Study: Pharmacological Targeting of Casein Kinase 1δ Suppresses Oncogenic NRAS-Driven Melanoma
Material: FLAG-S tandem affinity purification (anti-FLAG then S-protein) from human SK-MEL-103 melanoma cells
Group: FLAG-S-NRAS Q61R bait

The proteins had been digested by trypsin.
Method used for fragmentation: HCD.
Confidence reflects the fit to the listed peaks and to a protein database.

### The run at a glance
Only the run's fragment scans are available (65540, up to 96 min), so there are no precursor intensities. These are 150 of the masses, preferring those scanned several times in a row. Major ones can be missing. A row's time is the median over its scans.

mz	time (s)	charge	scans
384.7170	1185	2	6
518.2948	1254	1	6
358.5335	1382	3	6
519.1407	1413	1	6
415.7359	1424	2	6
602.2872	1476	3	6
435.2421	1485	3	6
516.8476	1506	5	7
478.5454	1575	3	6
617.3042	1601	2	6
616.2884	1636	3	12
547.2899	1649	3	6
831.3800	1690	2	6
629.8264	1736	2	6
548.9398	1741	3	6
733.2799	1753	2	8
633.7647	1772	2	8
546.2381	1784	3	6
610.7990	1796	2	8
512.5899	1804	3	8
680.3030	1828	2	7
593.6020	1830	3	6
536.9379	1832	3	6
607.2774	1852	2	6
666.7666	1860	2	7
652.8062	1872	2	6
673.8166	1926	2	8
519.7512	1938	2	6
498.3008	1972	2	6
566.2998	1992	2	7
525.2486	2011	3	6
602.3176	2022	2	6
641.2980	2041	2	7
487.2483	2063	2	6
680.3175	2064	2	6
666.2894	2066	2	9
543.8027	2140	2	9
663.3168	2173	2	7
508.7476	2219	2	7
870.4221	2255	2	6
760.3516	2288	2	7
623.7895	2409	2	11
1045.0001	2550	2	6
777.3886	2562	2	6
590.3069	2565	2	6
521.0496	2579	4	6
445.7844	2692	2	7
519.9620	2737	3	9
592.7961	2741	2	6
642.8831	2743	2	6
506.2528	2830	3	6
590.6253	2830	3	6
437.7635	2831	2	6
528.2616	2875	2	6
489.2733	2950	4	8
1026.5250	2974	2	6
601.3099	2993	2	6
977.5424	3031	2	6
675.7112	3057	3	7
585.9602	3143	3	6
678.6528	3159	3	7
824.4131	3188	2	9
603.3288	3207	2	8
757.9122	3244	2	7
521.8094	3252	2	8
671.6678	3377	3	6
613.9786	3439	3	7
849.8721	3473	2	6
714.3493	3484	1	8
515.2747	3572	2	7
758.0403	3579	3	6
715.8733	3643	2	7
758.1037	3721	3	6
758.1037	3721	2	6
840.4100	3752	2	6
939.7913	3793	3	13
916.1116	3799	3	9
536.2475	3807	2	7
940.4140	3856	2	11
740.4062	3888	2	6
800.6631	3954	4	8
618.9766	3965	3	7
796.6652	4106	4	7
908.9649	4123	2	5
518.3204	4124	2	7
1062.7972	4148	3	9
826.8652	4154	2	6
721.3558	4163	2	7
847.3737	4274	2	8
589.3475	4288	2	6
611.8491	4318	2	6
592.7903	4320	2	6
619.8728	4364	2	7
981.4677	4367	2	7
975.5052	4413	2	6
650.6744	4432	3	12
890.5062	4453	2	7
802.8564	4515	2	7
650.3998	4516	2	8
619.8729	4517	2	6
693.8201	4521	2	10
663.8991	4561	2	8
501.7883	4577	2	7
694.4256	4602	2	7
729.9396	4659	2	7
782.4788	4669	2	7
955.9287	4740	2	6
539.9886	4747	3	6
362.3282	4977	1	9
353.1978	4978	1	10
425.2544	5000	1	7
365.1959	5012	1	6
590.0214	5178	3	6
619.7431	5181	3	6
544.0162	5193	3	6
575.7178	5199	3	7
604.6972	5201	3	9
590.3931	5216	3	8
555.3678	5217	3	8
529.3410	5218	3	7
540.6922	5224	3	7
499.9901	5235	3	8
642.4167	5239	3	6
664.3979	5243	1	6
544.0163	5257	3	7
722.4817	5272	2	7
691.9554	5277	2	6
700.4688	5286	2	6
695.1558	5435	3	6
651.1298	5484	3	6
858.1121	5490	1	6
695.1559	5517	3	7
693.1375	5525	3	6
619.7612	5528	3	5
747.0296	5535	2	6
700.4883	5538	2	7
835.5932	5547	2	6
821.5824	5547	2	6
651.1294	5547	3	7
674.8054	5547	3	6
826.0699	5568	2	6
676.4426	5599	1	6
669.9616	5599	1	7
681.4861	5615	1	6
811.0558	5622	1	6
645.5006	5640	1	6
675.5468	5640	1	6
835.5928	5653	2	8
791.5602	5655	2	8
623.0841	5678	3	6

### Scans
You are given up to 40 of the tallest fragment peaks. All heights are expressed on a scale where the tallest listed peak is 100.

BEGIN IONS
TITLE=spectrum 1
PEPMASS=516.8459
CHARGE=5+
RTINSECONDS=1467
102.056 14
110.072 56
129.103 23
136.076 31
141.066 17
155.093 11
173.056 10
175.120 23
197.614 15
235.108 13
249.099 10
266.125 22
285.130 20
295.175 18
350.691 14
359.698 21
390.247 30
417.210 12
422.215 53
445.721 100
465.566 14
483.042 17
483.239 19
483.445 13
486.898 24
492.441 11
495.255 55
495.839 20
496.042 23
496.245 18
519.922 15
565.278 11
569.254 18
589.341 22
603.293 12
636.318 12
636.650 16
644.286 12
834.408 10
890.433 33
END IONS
Potential peptides: {"HQGVMVGMGQKDC(+57.02)YVGDEAQSKR": "90%"}
Peak identities: immonium E 102.06; immonium H 110.07; immonium Y 136.08; int. GD 173.06; y1 175.12; b2-17 249.10; b2 266.13; y5^2+ 295.18; y6-18^2+ 350.69; y6^2+ 359.70; y3 390.25; y7^2+ 417.21; b4 422.22; y8^2+ 445.72; y9^2+ 495.26; y5 589.34; y8 890.43

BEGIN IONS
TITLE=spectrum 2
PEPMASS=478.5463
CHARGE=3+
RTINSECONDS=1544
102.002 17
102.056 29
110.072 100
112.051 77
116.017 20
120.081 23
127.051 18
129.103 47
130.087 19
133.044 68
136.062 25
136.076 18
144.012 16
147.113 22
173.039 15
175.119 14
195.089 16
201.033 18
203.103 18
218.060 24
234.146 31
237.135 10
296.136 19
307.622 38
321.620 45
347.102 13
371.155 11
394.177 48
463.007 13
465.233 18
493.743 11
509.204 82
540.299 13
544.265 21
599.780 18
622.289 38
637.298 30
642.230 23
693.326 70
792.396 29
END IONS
Potential peptides: {"C(+57.02)GETGHVAIN(+0.98)C(+57.02)SK": "99%"}
Peak identities: immonium E 102.06; immonium H 110.07; y1-18 129.10; y1-17 130.09; a1 133.04; y1 147.11; int. GH 195.09; b2 218.06; y2 234.15; int. HV 237.14; int. TGH 296.14; b6^2+ 321.62; b3 347.10; b7^2+ 371.16; y3 394.18; y8^2+ 465.23; y9^2+ 493.74; y4 509.20; y10^2+ 544.27; y11-18^2+ 599.78; y5 622.29; y12^2+ 637.30; b6 642.23; y6 693.33; y7 792.40

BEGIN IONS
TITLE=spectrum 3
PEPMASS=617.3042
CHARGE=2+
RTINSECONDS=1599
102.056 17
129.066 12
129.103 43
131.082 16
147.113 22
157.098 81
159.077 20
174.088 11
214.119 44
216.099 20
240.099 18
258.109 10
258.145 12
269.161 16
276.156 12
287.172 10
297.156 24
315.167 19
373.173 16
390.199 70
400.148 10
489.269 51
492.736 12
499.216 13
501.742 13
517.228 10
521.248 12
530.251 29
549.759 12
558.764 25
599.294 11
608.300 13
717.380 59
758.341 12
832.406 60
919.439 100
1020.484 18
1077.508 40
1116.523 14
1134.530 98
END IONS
Potential peptides: {"VGGTSDVEVNEK": "99%"}
Peak identities: immonium E 102.06; a2 129.10; int. GT-28 131.08; y1 147.11; b2 157.10; int. GT 159.08; b3 214.12; int. GGT 216.10; y2-18 258.15; y2 276.16; a4 287.17; b4-18 297.16; b4 315.17; y3-17 373.17; y3 390.20; y4 489.27; b6-18 499.22; y9-18^2+ 501.74; b6 517.23; y10-18^2+ 530.25; y11-18^2+ 558.76; prec-18^2+ 608.30; y6 717.38; y7 832.41; y8 919.44; y9 1020.48; y10 1077.51; y11-18 1116.52; y11 1134.53

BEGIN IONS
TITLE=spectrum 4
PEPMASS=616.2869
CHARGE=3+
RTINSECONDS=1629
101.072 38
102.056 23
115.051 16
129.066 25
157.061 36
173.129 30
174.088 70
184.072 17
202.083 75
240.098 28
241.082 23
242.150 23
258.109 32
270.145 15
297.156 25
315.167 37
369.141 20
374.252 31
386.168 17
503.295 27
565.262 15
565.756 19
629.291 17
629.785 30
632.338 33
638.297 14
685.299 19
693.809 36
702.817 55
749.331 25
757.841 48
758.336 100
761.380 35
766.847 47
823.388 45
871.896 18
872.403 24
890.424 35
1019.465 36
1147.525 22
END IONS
Potential peptides: {"NSLQEQQEEEEEARK": "99%"}
Peak identities: immonium Q 101.07; immonium E 102.06; a2 174.09; b2-18 184.07; b2 202.08; int. QE-18 240.10; int. LQ 242.15; int. QE 258.11; b3-18 297.16; b3 315.17; y3 374.25; int. QEQ 386.17; y4 503.30; y9-18^2+ 565.26; y9-17^2+ 565.76; y10-18^2+ 629.29; y10-17^2+ 629.79; y5 632.34; y10^2+ 638.30; y11-18^2+ 693.81; y11^2+ 702.82; y12-18^2+ 757.84; y12-17^2+ 758.34; y6 761.38; y12^2+ 766.85; y13^2+ 823.39; y7 890.42; y8 1019.47; y9 1147.53

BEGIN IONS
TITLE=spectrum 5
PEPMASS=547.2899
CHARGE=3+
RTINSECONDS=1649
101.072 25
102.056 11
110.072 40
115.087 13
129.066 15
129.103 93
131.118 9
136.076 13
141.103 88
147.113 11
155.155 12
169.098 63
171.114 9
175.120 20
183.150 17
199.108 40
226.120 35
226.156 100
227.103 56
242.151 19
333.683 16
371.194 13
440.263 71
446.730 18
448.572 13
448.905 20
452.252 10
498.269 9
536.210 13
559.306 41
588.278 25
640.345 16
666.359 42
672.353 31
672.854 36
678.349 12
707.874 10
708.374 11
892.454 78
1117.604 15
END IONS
Potential peptides: {"GAPAPEPKPEPEPPAR": "99%"}
Peak identities: a2 101.07; immonium E 102.06; b2 129.07; y1 175.12; b3 226.12; y6^2+ 333.68; y4 440.26; y8^2+ 446.73; int. PEPK 452.25; y10^2+ 559.31; y6 666.36; y12^2+ 672.35; y12^2+ M+1 672.85; int. PEPKPE 678.35; y13^2+ 707.87; y13^2+ M+1 708.37; y8 892.45; y10 1117.60

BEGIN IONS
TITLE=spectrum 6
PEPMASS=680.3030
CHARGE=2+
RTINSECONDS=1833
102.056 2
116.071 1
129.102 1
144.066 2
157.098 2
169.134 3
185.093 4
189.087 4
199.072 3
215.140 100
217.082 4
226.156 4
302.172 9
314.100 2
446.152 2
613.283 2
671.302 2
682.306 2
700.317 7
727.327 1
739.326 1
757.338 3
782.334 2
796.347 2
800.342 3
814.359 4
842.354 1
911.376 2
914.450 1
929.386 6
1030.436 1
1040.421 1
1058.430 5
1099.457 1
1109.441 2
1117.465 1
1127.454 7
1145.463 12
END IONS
Potential peptides: {"DTDGGPKEEESPV": "99%"}
Peak identities: immonium E 102.06; int. SP-28 157.10; int. SP 185.09; a2 189.09; b2-18 199.07; y2 215.14; b2 217.08; int. PK 226.16; y3 302.17; b3-18 314.10; b5 446.15; int. PKEEE 613.28; b7 671.30; int. PKEEES 700.32; b8-18 782.33; b8 800.34; b9-18 911.38; y8 914.45; b9 929.39; a10 1030.44; b10-18 1040.42; b10 1058.43; a11 1117.47; b11-18 1127.45; b11 1145.46

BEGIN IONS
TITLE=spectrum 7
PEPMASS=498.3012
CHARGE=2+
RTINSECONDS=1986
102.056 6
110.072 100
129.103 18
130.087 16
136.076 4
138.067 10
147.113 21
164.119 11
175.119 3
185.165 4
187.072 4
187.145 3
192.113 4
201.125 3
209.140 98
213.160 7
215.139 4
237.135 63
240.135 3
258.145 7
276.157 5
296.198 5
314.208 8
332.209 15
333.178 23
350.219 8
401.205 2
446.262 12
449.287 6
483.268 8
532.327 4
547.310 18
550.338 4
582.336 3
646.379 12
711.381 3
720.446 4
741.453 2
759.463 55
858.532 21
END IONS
Potential peptides: {"HVLVTLGEK": "99%"}
Peak identities: immonium E 102.06; immonium H 110.07; y1-18 129.10; y1-17 130.09; y1 147.11; int. VL-28 185.17; int. GE 187.07; int. TL-28 187.15; int. VT 201.13; a2 209.14; int. VL 213.16; int. TL 215.14; b2 237.14; y2-18 258.15; y2 276.16; int. LVT-18 296.20; int. LVT 314.21; y3 333.18; b3 350.22; int. TLGE 401.21; y4 446.26; b4 449.29; b5-18 532.33; y5 547.31; b5 550.34; y6 646.38; b7 720.45; y7-18 741.45; y7 759.46; y8 858.53

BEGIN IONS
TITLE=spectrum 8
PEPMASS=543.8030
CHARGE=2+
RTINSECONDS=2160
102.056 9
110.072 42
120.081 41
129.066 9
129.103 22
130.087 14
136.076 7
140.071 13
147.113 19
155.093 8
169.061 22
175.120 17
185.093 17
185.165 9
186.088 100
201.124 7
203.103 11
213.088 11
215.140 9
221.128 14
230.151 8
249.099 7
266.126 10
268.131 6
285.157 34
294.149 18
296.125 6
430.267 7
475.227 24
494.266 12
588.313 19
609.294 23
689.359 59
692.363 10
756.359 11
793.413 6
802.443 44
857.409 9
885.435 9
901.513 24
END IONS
Potential peptides: {"HQVEYLGLK": "70%", "QGVDIEAARK": "5%"}
More than one sequence is compatible with the scan.
Peak identities (best match): immonium E 102.06; immonium H 110.07; y1-18 129.10; y1-17 130.09; immonium Y 136.08; y1 147.11; b2-17 249.10; b2 266.13

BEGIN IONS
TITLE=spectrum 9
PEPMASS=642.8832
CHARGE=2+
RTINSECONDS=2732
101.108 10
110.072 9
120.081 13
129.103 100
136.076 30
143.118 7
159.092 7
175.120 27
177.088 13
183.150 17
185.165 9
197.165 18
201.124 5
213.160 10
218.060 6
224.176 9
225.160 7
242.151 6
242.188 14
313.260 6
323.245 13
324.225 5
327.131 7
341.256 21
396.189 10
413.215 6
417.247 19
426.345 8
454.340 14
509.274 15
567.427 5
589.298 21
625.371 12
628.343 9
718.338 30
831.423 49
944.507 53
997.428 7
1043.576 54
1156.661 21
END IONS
Potential peptides: {"KLVIIEGDLER": "99%"}
Peak identities: a1 101.11; y1 175.12; int. LV-28 185.17; int. LV 213.16; b2-18 224.18; b2-17 225.16; b2 242.19; a3 313.26; b3-18 323.25; b3-17 324.23; b3 341.26; y3 417.25; a4 426.35; b4 454.34; b5 567.43; y5 589.30; y6 718.34; y7 831.42; y8 944.51; y9 1043.58; y10 1156.66

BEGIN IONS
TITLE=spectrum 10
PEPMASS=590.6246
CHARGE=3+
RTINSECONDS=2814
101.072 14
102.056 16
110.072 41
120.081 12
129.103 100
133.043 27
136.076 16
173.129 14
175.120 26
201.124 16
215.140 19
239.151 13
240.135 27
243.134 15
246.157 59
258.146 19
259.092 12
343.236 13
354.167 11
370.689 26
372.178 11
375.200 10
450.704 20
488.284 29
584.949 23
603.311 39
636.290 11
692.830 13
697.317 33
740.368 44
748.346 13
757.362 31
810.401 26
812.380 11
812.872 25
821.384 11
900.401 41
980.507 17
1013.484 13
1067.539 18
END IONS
Potential peptides: {"KQELEEIC(+57.02)HDLEAR": "99%"}
Peak identities: immonium Q 101.07; immonium E 102.06; immonium H 110.07; immonium C(cam) 133.04; y1 175.12; int. EL-28 215.14; b2-18 239.15; b2-17 240.14; int. EL 243.13; y2 246.16; int. EE 259.09; int. ELE-18 354.17; y6^2+ 370.69; int. ELE 372.18; y3 375.20; y7^2+ 450.70; y4 488.28; prec-17^3+ 584.95; y5 603.31; y10^2+ 636.29; y11^2+ 692.83; y6 740.37; y12-18^2+ 748.35; y13-18^2+ 812.38; y13-17^2+ 812.87; y13^2+ 821.38; y7 900.40; y8 1013.48
Likely interfering peptide: ISGLIYEETR (2+, m/z 590.82): b2 201.12; b3 258.15; y5 697.32; y6 810.40; y8 980.51; y9 1067.54

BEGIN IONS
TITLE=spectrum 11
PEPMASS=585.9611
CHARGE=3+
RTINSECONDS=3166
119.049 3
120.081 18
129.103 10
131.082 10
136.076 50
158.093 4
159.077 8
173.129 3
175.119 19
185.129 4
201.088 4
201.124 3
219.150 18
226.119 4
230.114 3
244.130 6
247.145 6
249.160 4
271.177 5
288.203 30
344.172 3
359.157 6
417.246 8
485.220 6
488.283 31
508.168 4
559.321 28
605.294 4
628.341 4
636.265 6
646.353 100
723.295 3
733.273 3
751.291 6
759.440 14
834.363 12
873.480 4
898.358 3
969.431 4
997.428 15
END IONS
Potential peptides: {"VFDKDGN(+0.98)GYISAAELR": "95%"}
Peak identities: immonium F 120.08; int. SA-28 131.08; immonium Y 136.08; y1-17 158.09; int. SA 159.08; int. IS-28 173.13; y1 175.12; int. AE 201.09; int. IS 201.12; a2 219.15; int. SAA 230.11; int. DK 244.13; b2 247.15; y2-17 271.18; y2 288.20; int. DKD 359.16; y3 417.25; y4 488.28; y5 559.32; b5 605.29; y6-18 628.34; y6 646.35; y7 759.44; b8 834.36; a9 969.43; b9 997.43

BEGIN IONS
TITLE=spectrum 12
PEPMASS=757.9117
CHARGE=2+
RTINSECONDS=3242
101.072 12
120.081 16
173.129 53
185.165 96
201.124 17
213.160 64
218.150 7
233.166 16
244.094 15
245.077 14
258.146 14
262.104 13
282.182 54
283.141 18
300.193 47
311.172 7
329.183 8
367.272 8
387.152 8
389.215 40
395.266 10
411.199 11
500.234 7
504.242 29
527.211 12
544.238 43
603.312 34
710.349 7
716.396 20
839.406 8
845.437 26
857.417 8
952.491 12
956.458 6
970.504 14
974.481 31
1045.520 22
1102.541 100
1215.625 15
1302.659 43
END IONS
Potential peptides: {"LVSIGAEEIVDGNAK": "99%"}
Peak identities: a2 185.17; y2-17 201.12; b2 213.16; y2 218.15; int. SIG 258.15; b3-18 282.18; b3 300.19; int. SIGA 329.18; int. GAEE 387.15; y4 389.22; b4-18 395.27; y5 504.24; y6 603.31; y7 716.40; y8 845.44; y9 974.48; y10 1045.52; y11 1102.54; y12 1215.63; y13 1302.66

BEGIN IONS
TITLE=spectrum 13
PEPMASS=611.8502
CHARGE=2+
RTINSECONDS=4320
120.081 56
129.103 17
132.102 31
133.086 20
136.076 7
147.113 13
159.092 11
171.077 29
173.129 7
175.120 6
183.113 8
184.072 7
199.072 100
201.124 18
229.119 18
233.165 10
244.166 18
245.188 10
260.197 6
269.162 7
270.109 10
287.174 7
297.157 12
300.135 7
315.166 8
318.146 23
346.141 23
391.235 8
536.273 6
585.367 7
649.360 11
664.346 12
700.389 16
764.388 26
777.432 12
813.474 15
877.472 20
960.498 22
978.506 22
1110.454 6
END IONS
Potential peptides: {"KYSVWIGGSIL": "85%"}
Peak identities: y1 132.10; immonium Y 136.08; immonium W 159.09; y2 245.19; b5 664.35; b6 777.43; b9-18 960.50; b9 978.51

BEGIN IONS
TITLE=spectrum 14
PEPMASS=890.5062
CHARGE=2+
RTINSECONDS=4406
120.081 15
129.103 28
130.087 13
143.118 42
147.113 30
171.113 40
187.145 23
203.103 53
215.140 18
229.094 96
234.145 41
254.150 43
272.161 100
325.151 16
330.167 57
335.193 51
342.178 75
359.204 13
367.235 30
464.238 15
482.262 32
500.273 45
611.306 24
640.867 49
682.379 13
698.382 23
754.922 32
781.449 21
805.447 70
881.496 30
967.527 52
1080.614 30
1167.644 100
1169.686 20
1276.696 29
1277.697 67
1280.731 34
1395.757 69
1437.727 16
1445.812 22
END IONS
Potential peptides: {"GITIDISLWK(+42.05)FETSK": "90%"}
Peak identities: immonium F 120.08; y1-18 129.10; y1-17 130.09; a2 143.12; y1 147.11; b2 171.11; int. IT-28 187.15; int. IT 215.14; y2 234.15; b3-18 254.15; b3 272.16; int. TID 330.17; y3 335.19; b4-18 367.24; y4 464.24; b5-18 482.26; b5 500.27; y5 611.31; y10^2+ 640.87; b7-18 682.38; y11^2+ 698.38; y12^2+ 754.92; y6 781.45; y13^2+ 805.45; prec-18^2+ 881.50; y7 967.53; y8 1080.61; y9 1167.64; b10 1169.69; y10 1280.73; y11 1395.76; b12 1445.81

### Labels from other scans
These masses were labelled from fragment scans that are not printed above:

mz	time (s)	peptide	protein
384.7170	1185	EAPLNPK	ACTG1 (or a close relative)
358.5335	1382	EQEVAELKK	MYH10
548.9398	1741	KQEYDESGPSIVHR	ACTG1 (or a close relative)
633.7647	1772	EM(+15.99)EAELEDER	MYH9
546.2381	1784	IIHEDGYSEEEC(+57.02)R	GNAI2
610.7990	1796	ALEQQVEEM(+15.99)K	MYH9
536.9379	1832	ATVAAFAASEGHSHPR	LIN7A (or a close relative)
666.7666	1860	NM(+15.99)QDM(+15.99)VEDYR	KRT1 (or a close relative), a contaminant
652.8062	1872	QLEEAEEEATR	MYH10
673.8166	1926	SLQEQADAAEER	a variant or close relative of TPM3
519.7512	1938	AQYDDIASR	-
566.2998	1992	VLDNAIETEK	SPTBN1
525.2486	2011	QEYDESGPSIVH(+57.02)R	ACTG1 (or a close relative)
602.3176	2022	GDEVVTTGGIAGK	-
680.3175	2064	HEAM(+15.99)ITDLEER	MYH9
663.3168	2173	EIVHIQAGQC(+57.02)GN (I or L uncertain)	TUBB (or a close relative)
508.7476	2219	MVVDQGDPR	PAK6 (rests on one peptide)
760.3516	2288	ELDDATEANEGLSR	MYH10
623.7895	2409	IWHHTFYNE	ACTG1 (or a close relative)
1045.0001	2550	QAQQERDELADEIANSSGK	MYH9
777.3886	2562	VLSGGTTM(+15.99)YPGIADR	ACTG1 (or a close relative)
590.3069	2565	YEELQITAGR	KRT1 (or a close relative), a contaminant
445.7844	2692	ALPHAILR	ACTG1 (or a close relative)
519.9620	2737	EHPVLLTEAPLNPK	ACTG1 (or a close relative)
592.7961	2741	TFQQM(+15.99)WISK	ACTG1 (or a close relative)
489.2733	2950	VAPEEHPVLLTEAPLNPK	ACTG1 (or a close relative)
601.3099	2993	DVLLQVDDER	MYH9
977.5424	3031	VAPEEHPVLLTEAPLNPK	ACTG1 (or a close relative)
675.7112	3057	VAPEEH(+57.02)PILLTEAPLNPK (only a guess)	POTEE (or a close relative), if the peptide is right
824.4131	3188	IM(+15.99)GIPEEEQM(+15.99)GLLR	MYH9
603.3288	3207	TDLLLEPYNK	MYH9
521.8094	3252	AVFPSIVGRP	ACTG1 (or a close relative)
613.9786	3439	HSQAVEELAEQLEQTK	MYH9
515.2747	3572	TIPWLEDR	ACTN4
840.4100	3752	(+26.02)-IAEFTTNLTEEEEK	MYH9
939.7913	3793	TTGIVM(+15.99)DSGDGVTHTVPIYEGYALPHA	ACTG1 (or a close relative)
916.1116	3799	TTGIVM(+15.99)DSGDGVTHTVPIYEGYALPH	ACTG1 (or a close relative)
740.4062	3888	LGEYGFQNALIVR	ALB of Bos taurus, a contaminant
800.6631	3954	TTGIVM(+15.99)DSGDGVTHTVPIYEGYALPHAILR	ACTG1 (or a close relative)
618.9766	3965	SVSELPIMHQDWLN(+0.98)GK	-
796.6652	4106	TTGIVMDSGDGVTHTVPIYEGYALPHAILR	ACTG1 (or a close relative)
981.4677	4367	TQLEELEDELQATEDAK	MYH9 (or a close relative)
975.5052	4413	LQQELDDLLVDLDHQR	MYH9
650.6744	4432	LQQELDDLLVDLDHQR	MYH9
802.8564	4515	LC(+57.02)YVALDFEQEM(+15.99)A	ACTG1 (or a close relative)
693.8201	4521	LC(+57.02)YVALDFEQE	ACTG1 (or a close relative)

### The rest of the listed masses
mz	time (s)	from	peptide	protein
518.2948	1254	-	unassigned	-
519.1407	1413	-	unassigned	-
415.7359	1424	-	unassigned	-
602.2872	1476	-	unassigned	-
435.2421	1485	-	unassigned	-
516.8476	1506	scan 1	HQGVMVGMGQKDC(+57.02)YVGDEAQSKR	ACTBL2
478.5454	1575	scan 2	C(+57.02)GETGHVAIN(+0.98)C(+57.02)SK	CNBP
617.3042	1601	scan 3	VGGTSDVEVNEK	HSPD1
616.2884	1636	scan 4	NSLQEQQEEEEEARK	MYH10
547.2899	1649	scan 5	GAPAPEPKPEPEPPAR	EFHD1
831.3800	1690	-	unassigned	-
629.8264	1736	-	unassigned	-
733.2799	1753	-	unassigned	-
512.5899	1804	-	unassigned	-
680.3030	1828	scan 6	DTDGGPKEEESPV	SLC16A1
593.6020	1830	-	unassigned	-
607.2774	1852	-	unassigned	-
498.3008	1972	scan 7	HVLVTLGEK	MYL6
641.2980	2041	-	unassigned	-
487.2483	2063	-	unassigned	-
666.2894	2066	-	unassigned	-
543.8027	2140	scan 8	HQVEYLGLK (uncertain)	MYO1E (or a close relative), if the peptide is right
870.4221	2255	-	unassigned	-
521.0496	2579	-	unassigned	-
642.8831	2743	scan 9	KLVIIEGDLER	TPM3 (or a close relative)
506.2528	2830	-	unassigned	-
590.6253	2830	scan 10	KQELEEIC(+57.02)HDLEAR	MYH9
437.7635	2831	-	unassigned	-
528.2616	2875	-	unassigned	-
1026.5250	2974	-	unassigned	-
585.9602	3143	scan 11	VFDKDGN(+0.98)GYISAAELR	CALM1
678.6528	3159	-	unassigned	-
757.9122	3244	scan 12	LVSIGAEEIVDGNAK	ACTN4
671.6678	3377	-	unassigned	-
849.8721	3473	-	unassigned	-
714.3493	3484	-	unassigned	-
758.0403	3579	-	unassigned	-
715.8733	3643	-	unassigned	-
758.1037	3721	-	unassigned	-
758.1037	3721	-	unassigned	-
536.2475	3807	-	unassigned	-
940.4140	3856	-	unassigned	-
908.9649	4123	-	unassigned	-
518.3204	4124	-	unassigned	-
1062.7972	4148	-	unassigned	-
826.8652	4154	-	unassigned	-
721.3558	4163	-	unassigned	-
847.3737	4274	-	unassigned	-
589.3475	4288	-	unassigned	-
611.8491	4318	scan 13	KYSVWIGGSIL	ACTG1 (or a close relative)
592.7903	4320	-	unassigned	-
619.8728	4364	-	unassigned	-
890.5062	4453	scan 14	GITIDISLWK(+42.05)FETSK	EEF1A1 (or a close relative)
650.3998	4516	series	likely a PEG-type polymer or detergent, one of a series 44.026 Da apart in neutral mass	-
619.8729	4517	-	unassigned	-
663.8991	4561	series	likely a PEG-type polymer or detergent, one of a series 44.026 Da apart in neutral mass	-
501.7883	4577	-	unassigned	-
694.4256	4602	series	likely a PEG-type polymer or detergent, one of a series 44.026 Da apart in neutral mass	-
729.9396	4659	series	likely a PEG-type polymer or detergent, one of a series 44.026 Da apart in neutral mass	-
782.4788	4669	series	likely a PEG-type polymer or detergent, one of a series 44.026 Da apart in neutral mass	-
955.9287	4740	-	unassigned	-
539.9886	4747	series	likely a PEG-type polymer or detergent, one of a series 44.026 Da apart in neutral mass	-
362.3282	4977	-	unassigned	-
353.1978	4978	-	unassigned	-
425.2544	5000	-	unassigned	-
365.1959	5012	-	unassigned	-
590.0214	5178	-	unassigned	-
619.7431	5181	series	likely a PEG-type polymer or detergent, one of a series 44.026 Da apart in neutral mass	-
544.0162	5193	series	likely a PEG-type polymer or detergent, one of a series 44.026 Da apart in neutral mass	-
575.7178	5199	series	likely a PEG-type polymer or detergent, one of a series 44.026 Da apart in neutral mass	-
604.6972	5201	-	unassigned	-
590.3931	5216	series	likely a PEG-type polymer or detergent, one of a series 44.026 Da apart in neutral mass	-
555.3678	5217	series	likely a PEG-type polymer or detergent, one of a series 44.026 Da apart in neutral mass	-
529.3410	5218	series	likely a PEG-type polymer or detergent, one of a series 44.026 Da apart in neutral mass	-
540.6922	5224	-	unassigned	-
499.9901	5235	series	likely a PEG-type polymer or detergent, one of a series 44.026 Da apart in neutral mass	-
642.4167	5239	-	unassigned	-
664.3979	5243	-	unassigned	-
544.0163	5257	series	likely a PEG-type polymer or detergent, one of a series 44.026 Da apart in neutral mass	-
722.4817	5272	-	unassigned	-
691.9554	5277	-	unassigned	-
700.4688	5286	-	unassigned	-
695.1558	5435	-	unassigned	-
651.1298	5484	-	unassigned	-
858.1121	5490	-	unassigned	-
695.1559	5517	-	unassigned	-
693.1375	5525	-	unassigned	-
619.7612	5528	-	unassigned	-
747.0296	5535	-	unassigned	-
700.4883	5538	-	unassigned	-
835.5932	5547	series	likely a PEG-type polymer or detergent, one of a series 44.026 Da apart in neutral mass	-
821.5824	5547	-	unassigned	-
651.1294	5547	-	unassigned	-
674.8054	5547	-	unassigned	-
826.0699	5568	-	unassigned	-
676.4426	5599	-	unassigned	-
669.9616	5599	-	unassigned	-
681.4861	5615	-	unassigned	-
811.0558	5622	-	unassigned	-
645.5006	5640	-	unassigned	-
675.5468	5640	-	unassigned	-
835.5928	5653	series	likely a PEG-type polymer or detergent, one of a series 44.026 Da apart in neutral mass	-
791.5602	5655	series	likely a PEG-type polymer or detergent, one of a series 44.026 Da apart in neutral mass	-
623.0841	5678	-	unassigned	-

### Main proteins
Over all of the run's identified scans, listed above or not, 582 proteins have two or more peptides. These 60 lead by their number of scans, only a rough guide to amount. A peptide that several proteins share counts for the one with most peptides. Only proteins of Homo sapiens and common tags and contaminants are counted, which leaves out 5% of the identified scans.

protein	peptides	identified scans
Myosin-9 (MYH9, P35579)	380	1494
Actin, cytoplasmic 2 (ACTG1, P63261)	183	1064
Myosin-10 (MYH10, P35580)	281	862
Alpha-actinin-4 (ACTN4, O43707)	127	328
Albumin (ALB, P02769, Bos taurus), a common contaminant	79	162
Myosin-14 (MYH14, Q7Z406)	95	160
Myosin light polypeptide 6 (MYL6, P60660)	38	155
Myosin regulatory light chain 12A (MYL12A, P19105) (or a close relative)	33	144
Unconventional myosin-Ib (MYO1B, O43795)	77	132
Unconventional myosin-VI (MYO6, Q9UM54)	78	131
GTPase NRas (NRAS, P01111)	49	124
Unconventional myosin-Ic (MYO1C, O00159)	70	122
Unconventional myosin-Id (MYO1D, O94832)	63	118
Keratin, type II cytoskeletal 1 (KRT1, P04264), a common contaminant	50	115
Drebrin (DBN1, Q16643)	32	105
Sodium/potassium-transporting ATPase subunit alpha-1 (ATP1A1, P05023)	49	102
Keratin, type II cuticular Hb6 (KRT86, O43790) (or a close relative), a common contaminant	43	80
Spectrin beta chain, non-erythrocytic 1 (SPTBN1, Q01082)	58	79
Spectrin alpha chain, non-erythrocytic 1 (SPTAN1, Q13813)	56	79
Elongation factor 1-alpha 1 (EEF1A1, P68104) (or a close relative)	34	78
Heat shock protein HSP 90-beta (HSP90AB1, P08238)	43	75
Isoform 2 of Tropomyosin alpha-3 chain (TPM3, P06753-2)	26	75
Keratin, type I cytoskeletal 10 (KRT10, P13645), a common contaminant	39	74
Tubulin beta chain (TUBB, P07437)	45	72
Alpha-actinin-1 (ACTN1, P12814)	37	61
Amino acid transporter heavy chain SLC3A2 (SLC3A2, P08195)	43	59
Keratin, type I cytoskeletal 9 (KRT9, P35527), a common contaminant	35	59
Elongation factor 2 (EEF2, P13639)	36	54
Tubulin alpha-1A chain (TUBA1A, Q71U36) (or a close relative)	27	53
Calmodulin-1 (CALM1, P0DP23)	17	53
Vimentin (VIM, P08670)	26	52
Fatty acid synthase (FASN, P49327)	41	51
Protein flightless-1 homolog (FLII, Q13045)	35	51
EF-hand domain-containing protein D2 (EFHD2, Q96C19)	18	47
Keratin, type II cytoskeletal 2 epidermal (KRT2, P35908), a common contaminant	26	44
Tropomodulin-3 (TMOD3, Q9NYL9)	25	44
Heat shock 70 kDa protein 1A (HSPA1A, P0DMV8)	22	44
Histone H2A type 1-B/E (H2AC4, P04908) (or a close relative)	16	40
Unconventional myosin-Va (MYO5A, Q9Y4I1)	31	39
F-actin-capping protein subunit beta (CAPZB, P47756)	22	39
CCHC-type zinc finger nucleic acid binding protein (CNBP, P62633)	18	39
Keratin, type I cuticular Ha1 (KRT31, Q15323), a common contaminant	21	38
Basigin (BSG, P35613)	13	38
Histone H4 (H4C1, P62805)	13	37
Unconventional myosin-XVIIIa (MYO18A, Q92614)	28	34
Eukaryotic initiation factor 4A-I (EIF4A1, P60842)	22	34
Calnexin (CANX, P27824)	19	34
Gelsolin (GSN, P06396)	22	33
Heat shock protein HSP 90-alpha (HSP90AA1, P07900)	20	32
Monocarboxylate transporter 1 (SLC16A1, P53985)	11	31
Plasma membrane calcium-transporting ATPase 1 (ATP2B1, P20020)	21	30
Actin-related protein 3 (ACTR3, P61158)	20	29
Beta-actin-like protein 2 (ACTBL2, Q562R1)	8	28
Guanine nucleotide-binding protein G(I)/G(S)/G(T) subunit beta-2 (GNB2, P62879)	19	27
ADP/ATP translocase 2 (SLC25A5, P05141)	19	27
Guanine nucleotide-binding protein G(i) subunit alpha-3 (GNAI3, P08754)	15	27
F-actin-capping protein subunit alpha-1 (CAPZA1, P52907)	12	27
Trypsin (P00761, Sus scrofa), a common contaminant	9	27
Heterogeneous nuclear ribonucleoprotein H (HNRNPH1, P31943)	12	26
Unconventional myosin-Ie (MYO1E, Q12965)	22	25